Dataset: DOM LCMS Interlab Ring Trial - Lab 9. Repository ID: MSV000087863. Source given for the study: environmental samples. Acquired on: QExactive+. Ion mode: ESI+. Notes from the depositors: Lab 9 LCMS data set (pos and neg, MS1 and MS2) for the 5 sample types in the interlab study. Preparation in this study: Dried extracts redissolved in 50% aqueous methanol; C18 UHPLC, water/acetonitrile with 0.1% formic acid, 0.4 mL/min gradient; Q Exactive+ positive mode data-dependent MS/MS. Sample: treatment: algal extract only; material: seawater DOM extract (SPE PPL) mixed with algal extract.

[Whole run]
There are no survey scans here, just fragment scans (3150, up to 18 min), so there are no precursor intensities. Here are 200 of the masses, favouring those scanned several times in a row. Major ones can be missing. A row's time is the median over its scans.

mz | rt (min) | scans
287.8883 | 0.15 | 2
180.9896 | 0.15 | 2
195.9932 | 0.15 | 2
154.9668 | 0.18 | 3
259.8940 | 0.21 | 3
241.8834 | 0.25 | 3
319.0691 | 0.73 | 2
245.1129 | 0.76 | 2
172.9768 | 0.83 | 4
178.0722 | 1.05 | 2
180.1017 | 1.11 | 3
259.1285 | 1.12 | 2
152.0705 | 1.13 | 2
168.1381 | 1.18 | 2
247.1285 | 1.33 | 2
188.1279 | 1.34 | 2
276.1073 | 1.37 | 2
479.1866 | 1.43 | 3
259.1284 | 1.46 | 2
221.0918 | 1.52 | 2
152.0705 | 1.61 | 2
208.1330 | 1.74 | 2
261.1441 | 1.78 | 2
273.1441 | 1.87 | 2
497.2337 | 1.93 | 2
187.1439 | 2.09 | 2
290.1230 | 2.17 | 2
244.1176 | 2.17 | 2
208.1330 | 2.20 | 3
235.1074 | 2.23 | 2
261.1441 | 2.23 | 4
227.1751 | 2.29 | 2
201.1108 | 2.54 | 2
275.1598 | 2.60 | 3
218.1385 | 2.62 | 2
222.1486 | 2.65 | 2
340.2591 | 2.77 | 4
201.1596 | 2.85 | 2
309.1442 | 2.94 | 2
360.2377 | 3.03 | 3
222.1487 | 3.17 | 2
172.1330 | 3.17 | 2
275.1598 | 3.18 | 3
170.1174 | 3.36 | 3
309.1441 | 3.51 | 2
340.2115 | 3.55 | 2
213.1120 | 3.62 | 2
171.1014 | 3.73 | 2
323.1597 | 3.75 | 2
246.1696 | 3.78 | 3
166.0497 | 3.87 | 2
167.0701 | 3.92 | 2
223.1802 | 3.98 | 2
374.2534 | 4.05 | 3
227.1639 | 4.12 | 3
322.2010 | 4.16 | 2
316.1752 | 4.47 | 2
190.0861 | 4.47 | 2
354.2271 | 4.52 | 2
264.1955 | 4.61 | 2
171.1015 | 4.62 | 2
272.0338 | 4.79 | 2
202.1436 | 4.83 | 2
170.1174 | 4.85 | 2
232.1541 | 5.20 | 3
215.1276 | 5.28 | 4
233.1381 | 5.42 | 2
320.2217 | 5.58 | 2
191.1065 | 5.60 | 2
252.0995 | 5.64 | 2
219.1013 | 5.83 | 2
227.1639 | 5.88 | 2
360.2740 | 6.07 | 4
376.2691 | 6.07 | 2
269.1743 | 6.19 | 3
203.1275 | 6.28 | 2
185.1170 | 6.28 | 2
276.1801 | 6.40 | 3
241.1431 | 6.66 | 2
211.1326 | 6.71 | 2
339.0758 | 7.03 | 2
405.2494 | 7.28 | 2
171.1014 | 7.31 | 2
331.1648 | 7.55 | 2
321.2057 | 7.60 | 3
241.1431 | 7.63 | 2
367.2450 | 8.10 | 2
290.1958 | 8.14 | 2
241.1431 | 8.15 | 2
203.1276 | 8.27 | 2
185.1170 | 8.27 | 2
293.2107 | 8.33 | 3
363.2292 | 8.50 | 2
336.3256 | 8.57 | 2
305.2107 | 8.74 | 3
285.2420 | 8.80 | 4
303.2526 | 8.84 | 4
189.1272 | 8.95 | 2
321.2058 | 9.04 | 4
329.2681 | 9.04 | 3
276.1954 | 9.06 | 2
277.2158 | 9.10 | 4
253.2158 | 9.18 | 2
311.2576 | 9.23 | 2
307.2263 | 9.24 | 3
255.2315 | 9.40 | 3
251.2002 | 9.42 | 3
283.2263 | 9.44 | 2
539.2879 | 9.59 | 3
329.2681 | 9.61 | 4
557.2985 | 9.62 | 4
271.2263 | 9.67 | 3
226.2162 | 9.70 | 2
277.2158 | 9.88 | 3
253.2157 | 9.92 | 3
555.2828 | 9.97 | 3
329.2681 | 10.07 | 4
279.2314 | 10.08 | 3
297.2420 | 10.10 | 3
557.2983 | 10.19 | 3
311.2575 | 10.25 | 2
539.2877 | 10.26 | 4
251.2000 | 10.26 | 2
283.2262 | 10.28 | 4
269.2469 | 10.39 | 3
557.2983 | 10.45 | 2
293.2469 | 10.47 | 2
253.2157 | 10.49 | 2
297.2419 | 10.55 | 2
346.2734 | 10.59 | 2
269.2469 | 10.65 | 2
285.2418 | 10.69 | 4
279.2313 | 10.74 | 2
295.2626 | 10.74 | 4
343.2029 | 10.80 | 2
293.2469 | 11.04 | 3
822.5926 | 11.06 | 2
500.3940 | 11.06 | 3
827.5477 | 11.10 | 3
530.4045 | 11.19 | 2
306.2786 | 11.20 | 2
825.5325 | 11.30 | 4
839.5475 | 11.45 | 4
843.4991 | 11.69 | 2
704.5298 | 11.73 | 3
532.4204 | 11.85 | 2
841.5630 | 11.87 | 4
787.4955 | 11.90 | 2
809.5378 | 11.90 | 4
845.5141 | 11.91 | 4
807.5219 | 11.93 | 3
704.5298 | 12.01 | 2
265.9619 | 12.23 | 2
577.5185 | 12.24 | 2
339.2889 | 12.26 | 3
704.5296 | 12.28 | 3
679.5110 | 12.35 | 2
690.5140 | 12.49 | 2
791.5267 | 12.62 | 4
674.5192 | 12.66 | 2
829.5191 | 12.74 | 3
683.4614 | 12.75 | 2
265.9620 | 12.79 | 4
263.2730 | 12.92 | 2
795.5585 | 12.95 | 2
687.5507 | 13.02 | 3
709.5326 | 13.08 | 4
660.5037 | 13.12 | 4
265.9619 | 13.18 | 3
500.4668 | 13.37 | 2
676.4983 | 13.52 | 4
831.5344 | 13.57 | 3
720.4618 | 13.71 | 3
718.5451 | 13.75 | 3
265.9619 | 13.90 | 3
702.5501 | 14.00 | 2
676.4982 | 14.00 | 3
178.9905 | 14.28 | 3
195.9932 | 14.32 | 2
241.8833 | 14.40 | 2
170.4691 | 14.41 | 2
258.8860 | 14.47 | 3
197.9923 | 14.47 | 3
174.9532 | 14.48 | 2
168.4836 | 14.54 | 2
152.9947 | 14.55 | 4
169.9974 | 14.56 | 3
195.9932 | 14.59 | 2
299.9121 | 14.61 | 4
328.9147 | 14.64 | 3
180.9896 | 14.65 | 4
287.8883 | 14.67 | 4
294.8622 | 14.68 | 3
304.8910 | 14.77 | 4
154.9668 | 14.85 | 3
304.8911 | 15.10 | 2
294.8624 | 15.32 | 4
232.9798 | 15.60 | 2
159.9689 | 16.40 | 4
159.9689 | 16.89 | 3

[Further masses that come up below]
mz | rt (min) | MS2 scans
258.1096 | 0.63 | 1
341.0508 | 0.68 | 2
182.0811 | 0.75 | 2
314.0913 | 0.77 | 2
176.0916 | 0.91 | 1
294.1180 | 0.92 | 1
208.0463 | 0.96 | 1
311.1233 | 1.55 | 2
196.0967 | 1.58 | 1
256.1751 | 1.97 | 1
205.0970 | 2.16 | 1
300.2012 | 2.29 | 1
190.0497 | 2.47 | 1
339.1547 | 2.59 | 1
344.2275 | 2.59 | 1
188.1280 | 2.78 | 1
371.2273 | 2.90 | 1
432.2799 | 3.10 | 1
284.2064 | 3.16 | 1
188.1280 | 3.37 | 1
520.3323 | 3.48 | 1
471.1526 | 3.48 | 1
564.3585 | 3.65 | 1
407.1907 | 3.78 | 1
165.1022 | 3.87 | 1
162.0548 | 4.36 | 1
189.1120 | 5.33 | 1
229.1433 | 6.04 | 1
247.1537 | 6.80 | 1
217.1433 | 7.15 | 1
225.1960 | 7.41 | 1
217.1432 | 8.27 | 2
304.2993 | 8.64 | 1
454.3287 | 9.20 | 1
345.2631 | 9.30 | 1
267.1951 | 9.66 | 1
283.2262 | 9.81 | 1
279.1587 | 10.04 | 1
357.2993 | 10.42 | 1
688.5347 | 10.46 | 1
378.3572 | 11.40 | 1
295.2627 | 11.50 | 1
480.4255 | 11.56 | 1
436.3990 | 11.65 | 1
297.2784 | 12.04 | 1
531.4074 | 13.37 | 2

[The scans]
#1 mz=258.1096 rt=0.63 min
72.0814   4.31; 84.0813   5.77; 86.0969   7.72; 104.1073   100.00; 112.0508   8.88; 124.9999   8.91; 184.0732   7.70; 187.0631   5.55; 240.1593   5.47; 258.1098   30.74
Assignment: [M]+ of C8H21NO6P. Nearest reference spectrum Glycero-3-phosphocholine, C[N+](C)(C)CCOP(=O)(O)OCC(O)CO; the fit is partial, so an isomer is as likely. Class: Glycerophospholipids.

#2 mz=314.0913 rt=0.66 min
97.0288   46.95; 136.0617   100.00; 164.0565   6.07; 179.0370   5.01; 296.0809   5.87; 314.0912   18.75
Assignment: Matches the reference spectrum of 5'-Deoxy-5'-(methylsulfinyl)adenosine. Formula C11H15N5O4S, ion [M+H]+, structure CS(=O)CC1OC(n2cnc3c(N)ncnc32)C(O)C1O. Class: Nucleosides, nucleotides, and analogues / 5'-deoxyribonucleosides.

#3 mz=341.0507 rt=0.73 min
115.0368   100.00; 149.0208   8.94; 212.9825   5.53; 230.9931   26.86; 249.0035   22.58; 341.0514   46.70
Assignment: Likely O=S(=O)(O)CC1OC(OCC(O)CO)C(O)C(O)C1O or a close isomer (C9H18O10S, [M+Na]+). Confidence 0.71. Class: Glycerolipids.

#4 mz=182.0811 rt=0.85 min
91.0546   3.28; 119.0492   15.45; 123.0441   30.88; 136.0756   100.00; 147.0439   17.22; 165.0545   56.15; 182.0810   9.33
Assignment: Neutral formula C9H11NO3 ([M+H]+); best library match Tyrosine, SMILES NC(Cc1ccc(O)cc1)C(=O)O. (Carboxylic acids and derivatives)

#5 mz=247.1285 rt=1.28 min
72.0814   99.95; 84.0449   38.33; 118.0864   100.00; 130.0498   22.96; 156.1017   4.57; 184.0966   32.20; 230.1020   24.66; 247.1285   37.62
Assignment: Mass differences fit NH3 to 230.1020, C5H7NO3 to 118.0864. [M+H]+ of C10H18N2O5, probably gamma-glutamylvaline, CC(C)C(NC(=O)CCC(N)C(=O)O)C(=O)O. Confidence 0.71. Class: Carboxylic acids and derivatives.
Possible structures for C10H18N2O5 [M+H]+ (probability):
- 0.71 gamma-glutamylvaline, CC(C)C(NC(=O)CCC(N)C(=O)O)C(=O)O
- 0.04 2-amino-5-[[(1S)-1-carboxybutyl]amino]-5-oxopentanoic acid, CCCC(NC(=O)CCC(N)C(=O)O)C(=O)O
- 0.25 not listed

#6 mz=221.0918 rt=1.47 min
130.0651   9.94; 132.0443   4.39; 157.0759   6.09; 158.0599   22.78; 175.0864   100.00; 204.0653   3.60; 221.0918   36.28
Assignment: Mass differences fit CH2O2 to 175.0864. [M+H]+ of C11H12N2O3; best candidate, uncertain: Oxindolylalanine, NC(CC1C(=O)Nc2ccccc21)C(=O)O. Confidence 0.64. Class: Indoles and derivatives.
Possible structures for C11H12N2O3 [M+H]+ (probability):
- 0.64 Oxindolylalanine, NC(CC1C(=O)Nc2ccccc21)C(=O)O
- 0.04 O=C(O)C1CC2c3ccccc3NOC2N1
- 0.04 2-(3-amino-2-oxo-3,4-dihydro-1H-quinolin-4-yl)acetic acid, NC1C(=O)Nc2ccccc2C1CC(=O)O
- 0.03 O=C(O)C1CC2(O)c3ccccc3NC2N1
- 0.25 not listed

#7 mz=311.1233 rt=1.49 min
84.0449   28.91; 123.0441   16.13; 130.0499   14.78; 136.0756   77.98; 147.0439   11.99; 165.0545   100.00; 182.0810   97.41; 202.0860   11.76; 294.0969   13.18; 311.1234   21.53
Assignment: Putatively Glutamyltyrosine (C14H18N2O6, [M+H]+): OC(=O)C(Cc1ccc(O)cc1)NC(=O)CCC(N)C(=O)O. (Organic acids and derivatives / Carboxylic acids and derivatives)

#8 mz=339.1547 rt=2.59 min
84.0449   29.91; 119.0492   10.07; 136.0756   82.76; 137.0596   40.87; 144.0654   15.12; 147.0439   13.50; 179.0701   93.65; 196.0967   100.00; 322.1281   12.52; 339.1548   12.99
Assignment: Mass differences fit NH3 to 322.1281, C8H13NO5 to 136.0756. [M+H]+ of C16H22N2O6, probably COC(=O)C(N)CCC(=O)NC(Cc1ccc(O)cc1)C(=O)OC. Confidence 0.73. Class: Carboxylic acids and derivatives.
Possible structures for C16H22N2O6 [M+H]+ (probability):
- 0.73 COC(=O)C(N)CCC(=O)NC(Cc1ccc(O)cc1)C(=O)OC
- 0.27 not listed

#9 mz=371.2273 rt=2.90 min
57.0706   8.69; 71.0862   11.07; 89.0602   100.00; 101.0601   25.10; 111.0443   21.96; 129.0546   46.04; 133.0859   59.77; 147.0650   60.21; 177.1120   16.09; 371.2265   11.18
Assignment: [M+H]+ of C16H34O9, probably Octaethylene glycol, OCCOCCOCCOCCOCCOCCOCCOCCO. Confidence 0.83.
Possible structures for C16H34O9 [M+H]+ (probability):
- 0.83 Octaethylene glycol, OCCOCCOCCOCCOCCOCCOCCOCCO
- 0.17 not listed

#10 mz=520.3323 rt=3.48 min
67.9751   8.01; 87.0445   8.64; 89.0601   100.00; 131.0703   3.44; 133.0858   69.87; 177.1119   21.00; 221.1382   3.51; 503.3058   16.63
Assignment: Neutral formula C22H46O12 ([M+NH4]+); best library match undecaethylene glycol, SMILES OCCOCCOCCOCCOCCOCCOCCOCCOCCOCCOCCO. Compound class: Organic oxygen compounds > Organooxygen compounds.

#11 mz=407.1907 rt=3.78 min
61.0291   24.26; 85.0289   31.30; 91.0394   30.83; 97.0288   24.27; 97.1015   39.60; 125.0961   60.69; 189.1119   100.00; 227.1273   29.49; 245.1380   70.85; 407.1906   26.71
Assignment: Mass differences fit C6H10O5 to 245.1380, C6H12O6 to 227.1273. Tentatively the lipid MGMG 9:1;O2 (C18H32O11, [M+H-H2O]+). Confidence 0.76.

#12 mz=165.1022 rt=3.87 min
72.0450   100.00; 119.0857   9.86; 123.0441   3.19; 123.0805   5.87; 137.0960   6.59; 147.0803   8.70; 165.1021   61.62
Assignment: [M+H]+ of C9H12N2O, probably Fenuron, CN(C)C(=O)Nc1ccccc1. Confidence 0.86. Class: Benzene and substituted derivatives.
Possible structures for C9H12N2O [M+H]+ (probability):
- 0.86 Fenuron, CN(C)C(=O)Nc1ccccc1
- 0.14 not listed

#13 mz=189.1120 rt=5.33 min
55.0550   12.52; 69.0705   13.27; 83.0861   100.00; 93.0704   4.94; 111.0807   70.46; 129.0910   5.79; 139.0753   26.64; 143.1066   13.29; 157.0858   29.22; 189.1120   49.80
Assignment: Mass differences fit CH4O to 157.0858, CH2O2 to 143.1066. [M+H]+ of C9H16O4; a weak lead is Suberic acid monomethyl ester, COC(=O)CCCCCCC(=O)O or something close to it. Confidence 0.51.
Possible structures for C9H16O4 [M+H]+ (probability):
- 0.35 Suberic acid monomethyl ester, COC(=O)CCCCCCC(=O)O
- 0.10 Azelaic acid, O=C(O)CCCCCCCC(=O)O
- 0.55 not listed

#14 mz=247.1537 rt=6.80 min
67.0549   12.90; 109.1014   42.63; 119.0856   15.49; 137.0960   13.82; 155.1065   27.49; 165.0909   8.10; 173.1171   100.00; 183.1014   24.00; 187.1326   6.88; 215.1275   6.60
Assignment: [M+H]+ of C12H22O5; a weak lead is dimethyl 2-hydroxydecanedioate, COC(=O)CCCCCCCC(O)C(=O)OC or something close to it. Confidence 0.51.
Possible structures for C12H22O5 [M+H]+ (probability):
- 0.35 dimethyl 2-hydroxydecanedioate, COC(=O)CCCCCCCC(O)C(=O)OC
- 0.65 not listed

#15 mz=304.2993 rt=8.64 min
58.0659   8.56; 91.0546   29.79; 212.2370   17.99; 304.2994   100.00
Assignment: [M]+ of C21H38N; a weak lead is Benzododecinium, CCCCCCCCCCCC[N+](C)(C)Cc1ccccc1 or something close to it. Confidence 0.64. Class: Benzene and substituted derivatives.

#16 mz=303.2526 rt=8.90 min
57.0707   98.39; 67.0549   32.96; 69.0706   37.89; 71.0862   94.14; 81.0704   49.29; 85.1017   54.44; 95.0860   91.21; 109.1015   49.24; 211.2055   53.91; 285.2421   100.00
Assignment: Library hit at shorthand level: MG 14:0 | C17H34O4 | [M+H]+. Class: monoacylglycerol.

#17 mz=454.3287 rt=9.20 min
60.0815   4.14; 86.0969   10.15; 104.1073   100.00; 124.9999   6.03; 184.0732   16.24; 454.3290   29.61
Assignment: Likely the lipid LPC O-14:0 (C22H48NO6P, [M+H]+). Confidence 0.81.

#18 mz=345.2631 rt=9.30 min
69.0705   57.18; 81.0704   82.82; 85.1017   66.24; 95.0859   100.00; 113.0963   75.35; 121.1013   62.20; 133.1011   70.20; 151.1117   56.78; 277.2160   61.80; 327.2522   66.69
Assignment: Tentatively the lipid MG 16:1;O (C19H36O5, [M+H]+). Confidence 0.62.

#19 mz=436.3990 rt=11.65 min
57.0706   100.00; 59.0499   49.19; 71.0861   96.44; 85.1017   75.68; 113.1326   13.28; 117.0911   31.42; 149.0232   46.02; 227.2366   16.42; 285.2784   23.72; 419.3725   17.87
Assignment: [M+NH4]+ of C24H50O5; a weak lead is CCCCCCCCCCCCOCC(C)OCC(C)OCC(C)OCC(C)O or something close to it. Confidence 0.54. Class: Organooxygen compounds.

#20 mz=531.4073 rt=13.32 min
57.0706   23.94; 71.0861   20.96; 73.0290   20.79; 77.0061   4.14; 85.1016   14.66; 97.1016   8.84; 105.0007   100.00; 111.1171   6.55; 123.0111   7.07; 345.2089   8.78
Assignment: C30H58O5S, [M+H]+: C(CCCC)CCCCCCCOC(=O)CCSCCC(=O)OCCCCCCC(O)CCCCC or an isomer (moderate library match). Chain isomers are possible. Class: Organic acids and derivatives > Carboxylic acids and derivatives.

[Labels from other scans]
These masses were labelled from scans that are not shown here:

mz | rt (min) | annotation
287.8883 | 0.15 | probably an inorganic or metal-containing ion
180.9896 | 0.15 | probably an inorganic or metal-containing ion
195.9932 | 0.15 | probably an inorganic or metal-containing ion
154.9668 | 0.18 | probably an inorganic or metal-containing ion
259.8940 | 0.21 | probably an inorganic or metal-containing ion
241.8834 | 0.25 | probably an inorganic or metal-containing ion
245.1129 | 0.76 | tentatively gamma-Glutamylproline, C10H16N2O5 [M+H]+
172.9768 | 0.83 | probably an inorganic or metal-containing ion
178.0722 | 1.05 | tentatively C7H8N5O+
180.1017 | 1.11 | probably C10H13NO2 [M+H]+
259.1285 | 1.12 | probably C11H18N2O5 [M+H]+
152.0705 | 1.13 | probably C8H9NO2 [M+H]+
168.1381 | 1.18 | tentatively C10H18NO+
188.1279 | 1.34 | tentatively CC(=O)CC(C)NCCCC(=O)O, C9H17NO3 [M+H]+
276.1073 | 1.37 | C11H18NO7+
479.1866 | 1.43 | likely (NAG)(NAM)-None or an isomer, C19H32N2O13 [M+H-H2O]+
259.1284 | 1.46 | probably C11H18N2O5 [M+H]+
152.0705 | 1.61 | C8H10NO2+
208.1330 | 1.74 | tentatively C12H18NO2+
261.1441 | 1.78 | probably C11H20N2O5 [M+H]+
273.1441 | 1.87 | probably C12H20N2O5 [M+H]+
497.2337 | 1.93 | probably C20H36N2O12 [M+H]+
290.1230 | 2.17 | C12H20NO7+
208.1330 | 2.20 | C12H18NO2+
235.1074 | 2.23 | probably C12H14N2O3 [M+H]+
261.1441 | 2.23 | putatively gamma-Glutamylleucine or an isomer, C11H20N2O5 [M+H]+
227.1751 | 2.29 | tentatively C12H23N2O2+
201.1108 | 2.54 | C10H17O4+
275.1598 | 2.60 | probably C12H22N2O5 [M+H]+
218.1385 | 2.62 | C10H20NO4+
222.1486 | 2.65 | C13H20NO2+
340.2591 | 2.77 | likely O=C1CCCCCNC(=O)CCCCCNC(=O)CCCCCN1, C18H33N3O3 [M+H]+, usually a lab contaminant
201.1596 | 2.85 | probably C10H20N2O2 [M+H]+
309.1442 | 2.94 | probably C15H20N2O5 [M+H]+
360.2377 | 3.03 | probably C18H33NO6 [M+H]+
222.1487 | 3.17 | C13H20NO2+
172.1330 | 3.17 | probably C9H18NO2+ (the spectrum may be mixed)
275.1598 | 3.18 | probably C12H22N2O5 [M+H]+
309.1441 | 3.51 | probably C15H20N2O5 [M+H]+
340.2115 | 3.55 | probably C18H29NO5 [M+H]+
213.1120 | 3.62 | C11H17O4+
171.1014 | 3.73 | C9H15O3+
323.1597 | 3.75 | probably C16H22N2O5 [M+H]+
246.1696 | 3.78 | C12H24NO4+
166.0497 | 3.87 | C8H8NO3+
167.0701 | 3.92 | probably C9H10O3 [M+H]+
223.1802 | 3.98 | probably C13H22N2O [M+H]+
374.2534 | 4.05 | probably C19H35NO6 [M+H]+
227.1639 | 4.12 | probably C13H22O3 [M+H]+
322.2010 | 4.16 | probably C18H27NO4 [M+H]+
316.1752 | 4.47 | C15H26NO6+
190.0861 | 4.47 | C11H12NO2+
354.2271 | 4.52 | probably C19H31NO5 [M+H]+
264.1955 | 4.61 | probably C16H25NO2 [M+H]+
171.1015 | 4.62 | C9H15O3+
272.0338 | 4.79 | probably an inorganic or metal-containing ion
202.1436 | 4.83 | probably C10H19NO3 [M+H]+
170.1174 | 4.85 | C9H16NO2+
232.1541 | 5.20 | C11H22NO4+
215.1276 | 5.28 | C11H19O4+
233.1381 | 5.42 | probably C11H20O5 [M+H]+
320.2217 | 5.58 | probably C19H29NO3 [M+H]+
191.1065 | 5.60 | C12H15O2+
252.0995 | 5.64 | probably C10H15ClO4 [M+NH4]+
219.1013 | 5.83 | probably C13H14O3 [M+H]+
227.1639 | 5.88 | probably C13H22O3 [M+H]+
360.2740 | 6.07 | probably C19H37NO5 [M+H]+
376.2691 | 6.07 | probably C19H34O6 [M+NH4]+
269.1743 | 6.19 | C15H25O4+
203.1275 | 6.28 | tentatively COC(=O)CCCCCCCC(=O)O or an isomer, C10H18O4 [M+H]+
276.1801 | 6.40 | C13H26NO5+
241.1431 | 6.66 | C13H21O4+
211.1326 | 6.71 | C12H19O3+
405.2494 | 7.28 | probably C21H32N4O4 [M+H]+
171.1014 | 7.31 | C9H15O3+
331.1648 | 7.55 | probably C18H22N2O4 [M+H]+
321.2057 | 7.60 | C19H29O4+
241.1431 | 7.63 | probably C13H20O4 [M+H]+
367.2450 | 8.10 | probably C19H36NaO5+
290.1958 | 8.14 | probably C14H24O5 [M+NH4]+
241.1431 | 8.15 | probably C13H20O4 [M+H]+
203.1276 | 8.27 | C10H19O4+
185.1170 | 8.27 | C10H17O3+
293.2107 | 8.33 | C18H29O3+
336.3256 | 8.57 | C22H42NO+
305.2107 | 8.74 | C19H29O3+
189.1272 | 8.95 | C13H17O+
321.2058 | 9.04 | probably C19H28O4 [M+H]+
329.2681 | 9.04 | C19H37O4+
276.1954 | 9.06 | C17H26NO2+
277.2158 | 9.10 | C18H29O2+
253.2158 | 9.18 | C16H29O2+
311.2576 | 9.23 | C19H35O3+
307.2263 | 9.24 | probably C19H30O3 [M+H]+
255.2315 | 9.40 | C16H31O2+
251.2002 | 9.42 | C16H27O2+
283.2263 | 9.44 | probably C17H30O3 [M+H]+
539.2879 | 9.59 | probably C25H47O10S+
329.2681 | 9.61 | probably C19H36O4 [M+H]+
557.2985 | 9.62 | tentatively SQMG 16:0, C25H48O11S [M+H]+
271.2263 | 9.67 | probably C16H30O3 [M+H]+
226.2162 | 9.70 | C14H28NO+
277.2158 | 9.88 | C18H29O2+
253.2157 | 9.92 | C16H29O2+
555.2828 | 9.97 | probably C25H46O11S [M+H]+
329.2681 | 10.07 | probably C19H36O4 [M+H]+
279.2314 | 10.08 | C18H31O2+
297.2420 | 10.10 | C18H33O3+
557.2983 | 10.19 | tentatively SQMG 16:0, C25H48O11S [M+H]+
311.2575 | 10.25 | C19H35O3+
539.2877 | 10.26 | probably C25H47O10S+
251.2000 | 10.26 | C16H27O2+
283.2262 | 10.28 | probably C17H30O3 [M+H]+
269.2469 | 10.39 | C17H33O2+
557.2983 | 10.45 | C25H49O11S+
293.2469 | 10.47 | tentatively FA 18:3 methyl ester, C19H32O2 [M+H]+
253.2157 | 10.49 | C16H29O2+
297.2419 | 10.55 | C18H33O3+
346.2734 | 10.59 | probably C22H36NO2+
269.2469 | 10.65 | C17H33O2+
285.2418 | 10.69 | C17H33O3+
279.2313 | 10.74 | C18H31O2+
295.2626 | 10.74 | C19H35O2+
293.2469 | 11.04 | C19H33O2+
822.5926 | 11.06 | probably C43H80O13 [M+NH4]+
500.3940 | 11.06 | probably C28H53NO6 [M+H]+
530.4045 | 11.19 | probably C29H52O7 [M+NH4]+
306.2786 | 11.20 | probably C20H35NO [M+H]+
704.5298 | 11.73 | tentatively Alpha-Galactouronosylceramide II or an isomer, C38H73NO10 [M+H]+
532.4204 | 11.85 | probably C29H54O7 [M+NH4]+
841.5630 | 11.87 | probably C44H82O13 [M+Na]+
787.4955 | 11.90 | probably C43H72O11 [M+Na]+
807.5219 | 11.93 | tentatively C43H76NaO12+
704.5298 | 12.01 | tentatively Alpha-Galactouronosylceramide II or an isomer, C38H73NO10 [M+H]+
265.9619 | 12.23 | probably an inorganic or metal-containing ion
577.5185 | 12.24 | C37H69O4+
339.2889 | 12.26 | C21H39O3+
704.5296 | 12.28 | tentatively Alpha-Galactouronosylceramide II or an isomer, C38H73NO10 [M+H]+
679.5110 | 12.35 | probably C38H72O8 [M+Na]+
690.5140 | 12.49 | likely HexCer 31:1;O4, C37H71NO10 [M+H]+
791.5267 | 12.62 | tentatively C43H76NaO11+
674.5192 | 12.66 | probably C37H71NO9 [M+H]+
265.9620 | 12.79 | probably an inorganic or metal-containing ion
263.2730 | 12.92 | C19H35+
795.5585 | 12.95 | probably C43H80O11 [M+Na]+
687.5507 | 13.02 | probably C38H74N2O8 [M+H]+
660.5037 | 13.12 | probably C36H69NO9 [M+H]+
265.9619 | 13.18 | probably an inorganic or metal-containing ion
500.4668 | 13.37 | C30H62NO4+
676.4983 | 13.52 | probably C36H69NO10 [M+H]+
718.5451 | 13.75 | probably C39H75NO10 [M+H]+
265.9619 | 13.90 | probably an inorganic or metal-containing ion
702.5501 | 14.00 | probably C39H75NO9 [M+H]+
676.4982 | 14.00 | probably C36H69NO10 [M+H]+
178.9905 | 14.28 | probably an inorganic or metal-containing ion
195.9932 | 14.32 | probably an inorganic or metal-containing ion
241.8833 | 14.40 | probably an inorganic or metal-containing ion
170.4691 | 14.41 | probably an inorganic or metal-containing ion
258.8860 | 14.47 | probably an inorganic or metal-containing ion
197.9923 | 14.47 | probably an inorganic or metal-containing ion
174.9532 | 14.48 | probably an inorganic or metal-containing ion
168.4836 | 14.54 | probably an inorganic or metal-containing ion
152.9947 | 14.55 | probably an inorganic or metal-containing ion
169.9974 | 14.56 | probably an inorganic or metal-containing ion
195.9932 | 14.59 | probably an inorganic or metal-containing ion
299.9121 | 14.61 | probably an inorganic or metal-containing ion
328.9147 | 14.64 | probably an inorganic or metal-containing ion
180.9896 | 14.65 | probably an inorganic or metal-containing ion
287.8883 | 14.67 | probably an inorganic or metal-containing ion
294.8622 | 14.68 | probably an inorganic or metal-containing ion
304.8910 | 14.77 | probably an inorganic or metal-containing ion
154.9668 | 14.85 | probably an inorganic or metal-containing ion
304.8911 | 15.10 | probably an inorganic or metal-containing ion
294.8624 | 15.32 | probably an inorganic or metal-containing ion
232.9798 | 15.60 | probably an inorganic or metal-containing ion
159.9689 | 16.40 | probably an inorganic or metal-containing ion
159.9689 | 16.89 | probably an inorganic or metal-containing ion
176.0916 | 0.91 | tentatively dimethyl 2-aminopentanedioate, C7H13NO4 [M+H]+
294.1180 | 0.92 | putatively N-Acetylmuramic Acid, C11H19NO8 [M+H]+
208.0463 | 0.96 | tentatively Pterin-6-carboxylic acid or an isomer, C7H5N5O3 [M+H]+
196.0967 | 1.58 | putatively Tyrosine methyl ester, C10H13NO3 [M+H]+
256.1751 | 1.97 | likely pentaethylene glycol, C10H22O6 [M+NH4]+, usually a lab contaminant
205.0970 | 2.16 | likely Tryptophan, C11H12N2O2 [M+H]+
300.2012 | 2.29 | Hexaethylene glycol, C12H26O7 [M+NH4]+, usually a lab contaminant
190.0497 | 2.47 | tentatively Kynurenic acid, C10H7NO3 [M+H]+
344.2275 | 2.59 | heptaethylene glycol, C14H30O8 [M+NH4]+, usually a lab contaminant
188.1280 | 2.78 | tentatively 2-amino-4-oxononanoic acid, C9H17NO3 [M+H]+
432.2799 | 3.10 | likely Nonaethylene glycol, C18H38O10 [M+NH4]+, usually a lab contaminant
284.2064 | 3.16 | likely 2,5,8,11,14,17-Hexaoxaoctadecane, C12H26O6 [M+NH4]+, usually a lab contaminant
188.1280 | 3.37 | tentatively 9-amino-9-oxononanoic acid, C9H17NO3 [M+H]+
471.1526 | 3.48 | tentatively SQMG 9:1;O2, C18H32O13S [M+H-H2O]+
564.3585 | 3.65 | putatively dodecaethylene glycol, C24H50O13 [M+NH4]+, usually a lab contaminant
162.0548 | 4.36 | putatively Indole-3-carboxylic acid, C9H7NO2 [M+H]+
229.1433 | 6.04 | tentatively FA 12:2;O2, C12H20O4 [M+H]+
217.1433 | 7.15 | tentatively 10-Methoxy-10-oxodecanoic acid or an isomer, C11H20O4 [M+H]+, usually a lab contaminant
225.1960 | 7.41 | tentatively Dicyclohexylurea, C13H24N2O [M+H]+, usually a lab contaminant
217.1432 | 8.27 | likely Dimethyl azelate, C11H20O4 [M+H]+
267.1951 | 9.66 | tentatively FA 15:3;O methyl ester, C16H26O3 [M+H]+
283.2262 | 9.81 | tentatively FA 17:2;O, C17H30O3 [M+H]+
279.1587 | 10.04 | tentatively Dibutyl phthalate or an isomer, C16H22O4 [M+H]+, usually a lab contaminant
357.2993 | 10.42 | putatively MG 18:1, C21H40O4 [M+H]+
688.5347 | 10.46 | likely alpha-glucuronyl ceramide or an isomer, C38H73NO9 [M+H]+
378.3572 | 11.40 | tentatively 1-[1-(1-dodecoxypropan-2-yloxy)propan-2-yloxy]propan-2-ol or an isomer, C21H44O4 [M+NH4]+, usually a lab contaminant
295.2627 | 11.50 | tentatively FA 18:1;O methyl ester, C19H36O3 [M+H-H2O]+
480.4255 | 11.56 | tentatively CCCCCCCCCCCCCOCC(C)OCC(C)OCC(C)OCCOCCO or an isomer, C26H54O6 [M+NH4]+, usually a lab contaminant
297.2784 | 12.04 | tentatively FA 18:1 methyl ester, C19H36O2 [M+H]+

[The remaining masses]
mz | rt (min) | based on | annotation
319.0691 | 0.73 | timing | probably [M+H]+ of the molecule that gives 341.0508 (likely O=S(=O)(O)CC1OC(OCC(O)CO)C(O)C(O)C1O or an isomer)
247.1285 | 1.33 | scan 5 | likely gamma-glutamylvaline, C10H18N2O5 [M+H]+
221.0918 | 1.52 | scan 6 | tentatively Oxindolylalanine, C11H12N2O3 [M+H]+
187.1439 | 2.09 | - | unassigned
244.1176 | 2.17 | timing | probably [M+H-NH3]+ of the molecule that gives 261.1441 (putatively gamma-Glutamylleucine or an isomer)
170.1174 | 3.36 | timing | probably [M+H-H2O]+ of the molecule that gives 188.1280 (tentatively 9-amino-9-oxononanoic acid)
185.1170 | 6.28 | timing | probably [M+H-H2O]+ of the molecule that gives 203.1275 (tentatively COC(=O)CCCCCCCC(=O)O or an isomer)
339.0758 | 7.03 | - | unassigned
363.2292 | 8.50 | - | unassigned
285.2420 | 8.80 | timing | probably [M+H-H2O]+ of the molecule that gives 303.2526 (putatively MG 14:0)
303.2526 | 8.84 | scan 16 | putatively MG 14:0, C17H34O4 [M+H]+
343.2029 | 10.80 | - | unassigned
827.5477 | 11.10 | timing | probably [M+Na]+ of the molecule that gives 822.5926 (C43H80O13)
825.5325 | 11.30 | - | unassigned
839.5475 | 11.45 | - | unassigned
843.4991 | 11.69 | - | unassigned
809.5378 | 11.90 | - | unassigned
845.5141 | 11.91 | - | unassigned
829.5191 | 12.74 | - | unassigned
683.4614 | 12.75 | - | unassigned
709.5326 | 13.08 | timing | probably [M+Na]+ of the molecule that gives 687.5507 (C38H74N2O8)
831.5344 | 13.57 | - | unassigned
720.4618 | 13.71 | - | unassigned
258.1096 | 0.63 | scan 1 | tentatively Glycero-3-phosphocholine or an isomer, C8H21NO6P [M]+
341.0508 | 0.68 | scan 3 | likely O=S(=O)(O)CC1OC(OCC(O)CO)C(O)C(O)C1O or an isomer, C9H18O10S [M+Na]+
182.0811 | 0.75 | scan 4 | putatively Tyrosine, C9H11NO3 [M+H]+
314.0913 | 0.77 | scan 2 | putatively 5'-Deoxy-5'-(methylsulfinyl)adenosine, C11H15N5O4S [M+H]+
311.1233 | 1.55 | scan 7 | putatively Glutamyltyrosine, C14H18N2O6 [M+H]+
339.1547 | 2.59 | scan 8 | likely COC(=O)C(N)CCC(=O)NC(Cc1ccc(O)cc1)C(=O)OC, C16H22N2O6 [M+H]+
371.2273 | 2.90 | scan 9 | likely Octaethylene glycol, C16H34O9 [M+H]+, usually a lab contaminant
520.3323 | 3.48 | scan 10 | putatively undecaethylene glycol, C22H46O12 [M+NH4]+, usually a lab contaminant
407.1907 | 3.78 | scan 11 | tentatively MGMG 9:1;O2, C18H32O11 [M+H-H2O]+
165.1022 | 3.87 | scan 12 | likely Fenuron, C9H12N2O [M+H]+
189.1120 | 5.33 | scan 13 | tentatively Suberic acid monomethyl ester or an isomer, C9H16O4 [M+H]+
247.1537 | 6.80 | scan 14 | tentatively dimethyl 2-hydroxydecanedioate or an isomer, C12H22O5 [M+H]+
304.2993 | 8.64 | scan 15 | tentatively Benzododecinium or an isomer, C21H38N [M]+, usually a lab contaminant
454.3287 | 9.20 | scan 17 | likely LPC O-14:0, C22H48NO6P [M+H]+
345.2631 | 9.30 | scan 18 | tentatively MG 16:1;O, C19H36O5 [M+H]+
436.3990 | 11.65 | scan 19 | tentatively CCCCCCCCCCCCOCC(C)OCC(C)OCC(C)OCC(C)O or an isomer, C24H50O5 [M+NH4]+, usually a lab contaminant
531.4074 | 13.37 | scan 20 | tentatively CCCCCCCCCCCCOC(=O)CCSCCC(=O)OCCCCCCC(O)CCCCC or an isomer, C30H58O5S [M+H]+, usually a lab contaminant

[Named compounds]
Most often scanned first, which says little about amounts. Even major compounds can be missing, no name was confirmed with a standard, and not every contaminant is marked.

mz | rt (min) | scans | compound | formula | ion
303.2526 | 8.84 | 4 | putatively MG 14:0 | C17H34O4 | [M+H]+
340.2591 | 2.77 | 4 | likely O=C1CCCCCNC(=O)CCCCCNC(=O)CCCCCN1, usually a lab contaminant | C18H33N3O3 | [M+H]+
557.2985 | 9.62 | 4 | tentatively SQMG 16:0 | C25H48O11S | [M+H]+
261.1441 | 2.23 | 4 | putatively gamma-Glutamylleucine or an isomer | C11H20N2O5 | [M+H]+
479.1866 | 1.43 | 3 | likely (NAG)(NAM)-None or an isomer | C19H32N2O13 | [M+H-H2O]+
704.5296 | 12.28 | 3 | tentatively Alpha-Galactouronosylceramide II or an isomer | C38H73NO10 | [M+H]+
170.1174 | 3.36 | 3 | tentatively 9-amino-9-oxononanoic acid | C9H17NO3 | probably [M+H-H2O]+
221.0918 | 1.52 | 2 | tentatively Oxindolylalanine | C11H12N2O3 | [M+H]+
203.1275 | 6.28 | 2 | tentatively COC(=O)CCCCCCCC(=O)O or an isomer | C10H18O4 | [M+H]+
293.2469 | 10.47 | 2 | tentatively FA 18:3 methyl ester | C19H32O2 | [M+H]+
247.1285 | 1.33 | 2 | likely gamma-glutamylvaline | C10H18N2O5 | [M+H]+
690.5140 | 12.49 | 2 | likely HexCer 31:1;O4 | C37H71NO10 | [M+H]+
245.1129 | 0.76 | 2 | tentatively gamma-Glutamylproline | C10H16N2O5 | [M+H]+
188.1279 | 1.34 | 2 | tentatively CC(=O)CC(C)NCCCC(=O)O | C9H17NO3 | [M+H]+
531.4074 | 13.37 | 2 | tentatively CCCCCCCCCCCCOC(=O)CCSCCC(=O)OCCCCCCC(O)CCCCC or an isomer, usually a lab contaminant | C30H58O5S | [M+H]+
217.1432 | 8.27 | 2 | likely Dimethyl azelate | C11H20O4 | [M+H]+
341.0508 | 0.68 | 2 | likely O=S(=O)(O)CC1OC(OCC(O)CO)C(O)C(O)C1O or an isomer | C9H18O10S | [M+Na]+
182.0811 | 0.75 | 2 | putatively Tyrosine | C9H11NO3 | [M+H]+
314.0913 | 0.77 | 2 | putatively 5'-Deoxy-5'-(methylsulfinyl)adenosine | C11H15N5O4S | [M+H]+
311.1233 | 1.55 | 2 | putatively Glutamyltyrosine | C14H18N2O6 | [M+H]+
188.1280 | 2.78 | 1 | tentatively 2-amino-4-oxononanoic acid | C9H17NO3 | [M+H]+
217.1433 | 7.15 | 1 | tentatively 10-Methoxy-10-oxodecanoic acid or an isomer, usually a lab contaminant | C11H20O4 | [M+H]+
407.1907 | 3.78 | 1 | tentatively MGMG 9:1;O2 | C18H32O11 | [M+H-H2O]+
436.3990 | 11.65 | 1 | tentatively CCCCCCCCCCCCOCC(C)OCC(C)OCC(C)OCC(C)O or an isomer, usually a lab contaminant | C24H50O5 | [M+NH4]+
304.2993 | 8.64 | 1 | tentatively Benzododecinium or an isomer, usually a lab contaminant | C21H38N | [M]+
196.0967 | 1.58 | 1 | putatively Tyrosine methyl ester | C10H13NO3 | [M+H]+
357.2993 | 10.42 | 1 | putatively MG 18:1 | C21H40O4 | [M+H]+
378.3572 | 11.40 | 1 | tentatively 1-[1-(1-dodecoxypropan-2-yloxy)propan-2-yloxy]propan-2-ol or an isomer, usually a lab contaminant | C21H44O4 | [M+NH4]+
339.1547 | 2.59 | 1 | likely COC(=O)C(N)CCC(=O)NC(Cc1ccc(O)cc1)C(=O)OC | C16H22N2O6 | [M+H]+
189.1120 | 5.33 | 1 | tentatively Suberic acid monomethyl ester or an isomer | C9H16O4 | [M+H]+
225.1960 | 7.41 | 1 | tentatively Dicyclohexylurea, usually a lab contaminant | C13H24N2O | [M+H]+
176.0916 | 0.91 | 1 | tentatively dimethyl 2-aminopentanedioate | C7H13NO4 | [M+H]+
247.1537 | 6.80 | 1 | tentatively dimethyl 2-hydroxydecanedioate or an isomer | C12H22O5 | [M+H]+
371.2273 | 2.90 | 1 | likely Octaethylene glycol, usually a lab contaminant | C16H34O9 | [M+H]+
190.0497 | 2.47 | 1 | tentatively Kynurenic acid | C10H7NO3 | [M+H]+
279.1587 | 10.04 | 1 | tentatively Dibutyl phthalate or an isomer, usually a lab contaminant | C16H22O4 | [M+H]+
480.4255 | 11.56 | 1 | tentatively CCCCCCCCCCCCCOCC(C)OCC(C)OCC(C)OCCOCCO or an isomer, usually a lab contaminant | C26H54O6 | [M+NH4]+
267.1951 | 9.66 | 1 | tentatively FA 15:3;O methyl ester | C16H26O3 | [M+H]+
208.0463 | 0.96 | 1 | tentatively Pterin-6-carboxylic acid or an isomer | C7H5N5O3 | [M+H]+
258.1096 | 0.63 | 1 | tentatively Glycero-3-phosphocholine or an isomer | C8H21NO6P | [M]+
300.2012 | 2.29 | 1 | Hexaethylene glycol, usually a lab contaminant | C12H26O7 | [M+NH4]+
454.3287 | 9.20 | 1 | likely LPC O-14:0 | C22H48NO6P | [M+H]+
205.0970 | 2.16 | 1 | likely Tryptophan | C11H12N2O2 | [M+H]+
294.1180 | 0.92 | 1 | putatively N-Acetylmuramic Acid | C11H19NO8 | [M+H]+
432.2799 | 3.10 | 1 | likely Nonaethylene glycol, usually a lab contaminant | C18H38O10 | [M+NH4]+
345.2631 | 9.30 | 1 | tentatively MG 16:1;O | C19H36O5 | [M+H]+
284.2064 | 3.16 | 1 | likely 2,5,8,11,14,17-Hexaoxaoctadecane, usually a lab contaminant | C12H26O6 | [M+NH4]+
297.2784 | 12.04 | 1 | tentatively FA 18:1 methyl ester | C19H36O2 | [M+H]+
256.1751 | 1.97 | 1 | likely pentaethylene glycol, usually a lab contaminant | C10H22O6 | [M+NH4]+
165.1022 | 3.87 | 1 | likely Fenuron | C9H12N2O | [M+H]+
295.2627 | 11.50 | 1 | tentatively FA 18:1;O methyl ester | C19H36O3 | [M+H-H2O]+
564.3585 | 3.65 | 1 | putatively dodecaethylene glycol, usually a lab contaminant | C24H50O13 | [M+NH4]+
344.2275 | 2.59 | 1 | heptaethylene glycol, usually a lab contaminant | C14H30O8 | [M+NH4]+
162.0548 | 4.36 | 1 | putatively Indole-3-carboxylic acid | C9H7NO2 | [M+H]+
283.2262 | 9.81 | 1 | tentatively FA 17:2;O | C17H30O3 | [M+H]+
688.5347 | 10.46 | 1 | likely alpha-glucuronyl ceramide or an isomer | C38H73NO9 | [M+H]+
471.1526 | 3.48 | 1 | tentatively SQMG 9:1;O2 | C18H32O13S | [M+H-H2O]+
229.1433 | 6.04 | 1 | tentatively FA 12:2;O2 | C12H20O4 | [M+H]+
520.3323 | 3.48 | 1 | putatively undecaethylene glycol, usually a lab contaminant | C22H46O12 | [M+NH4]+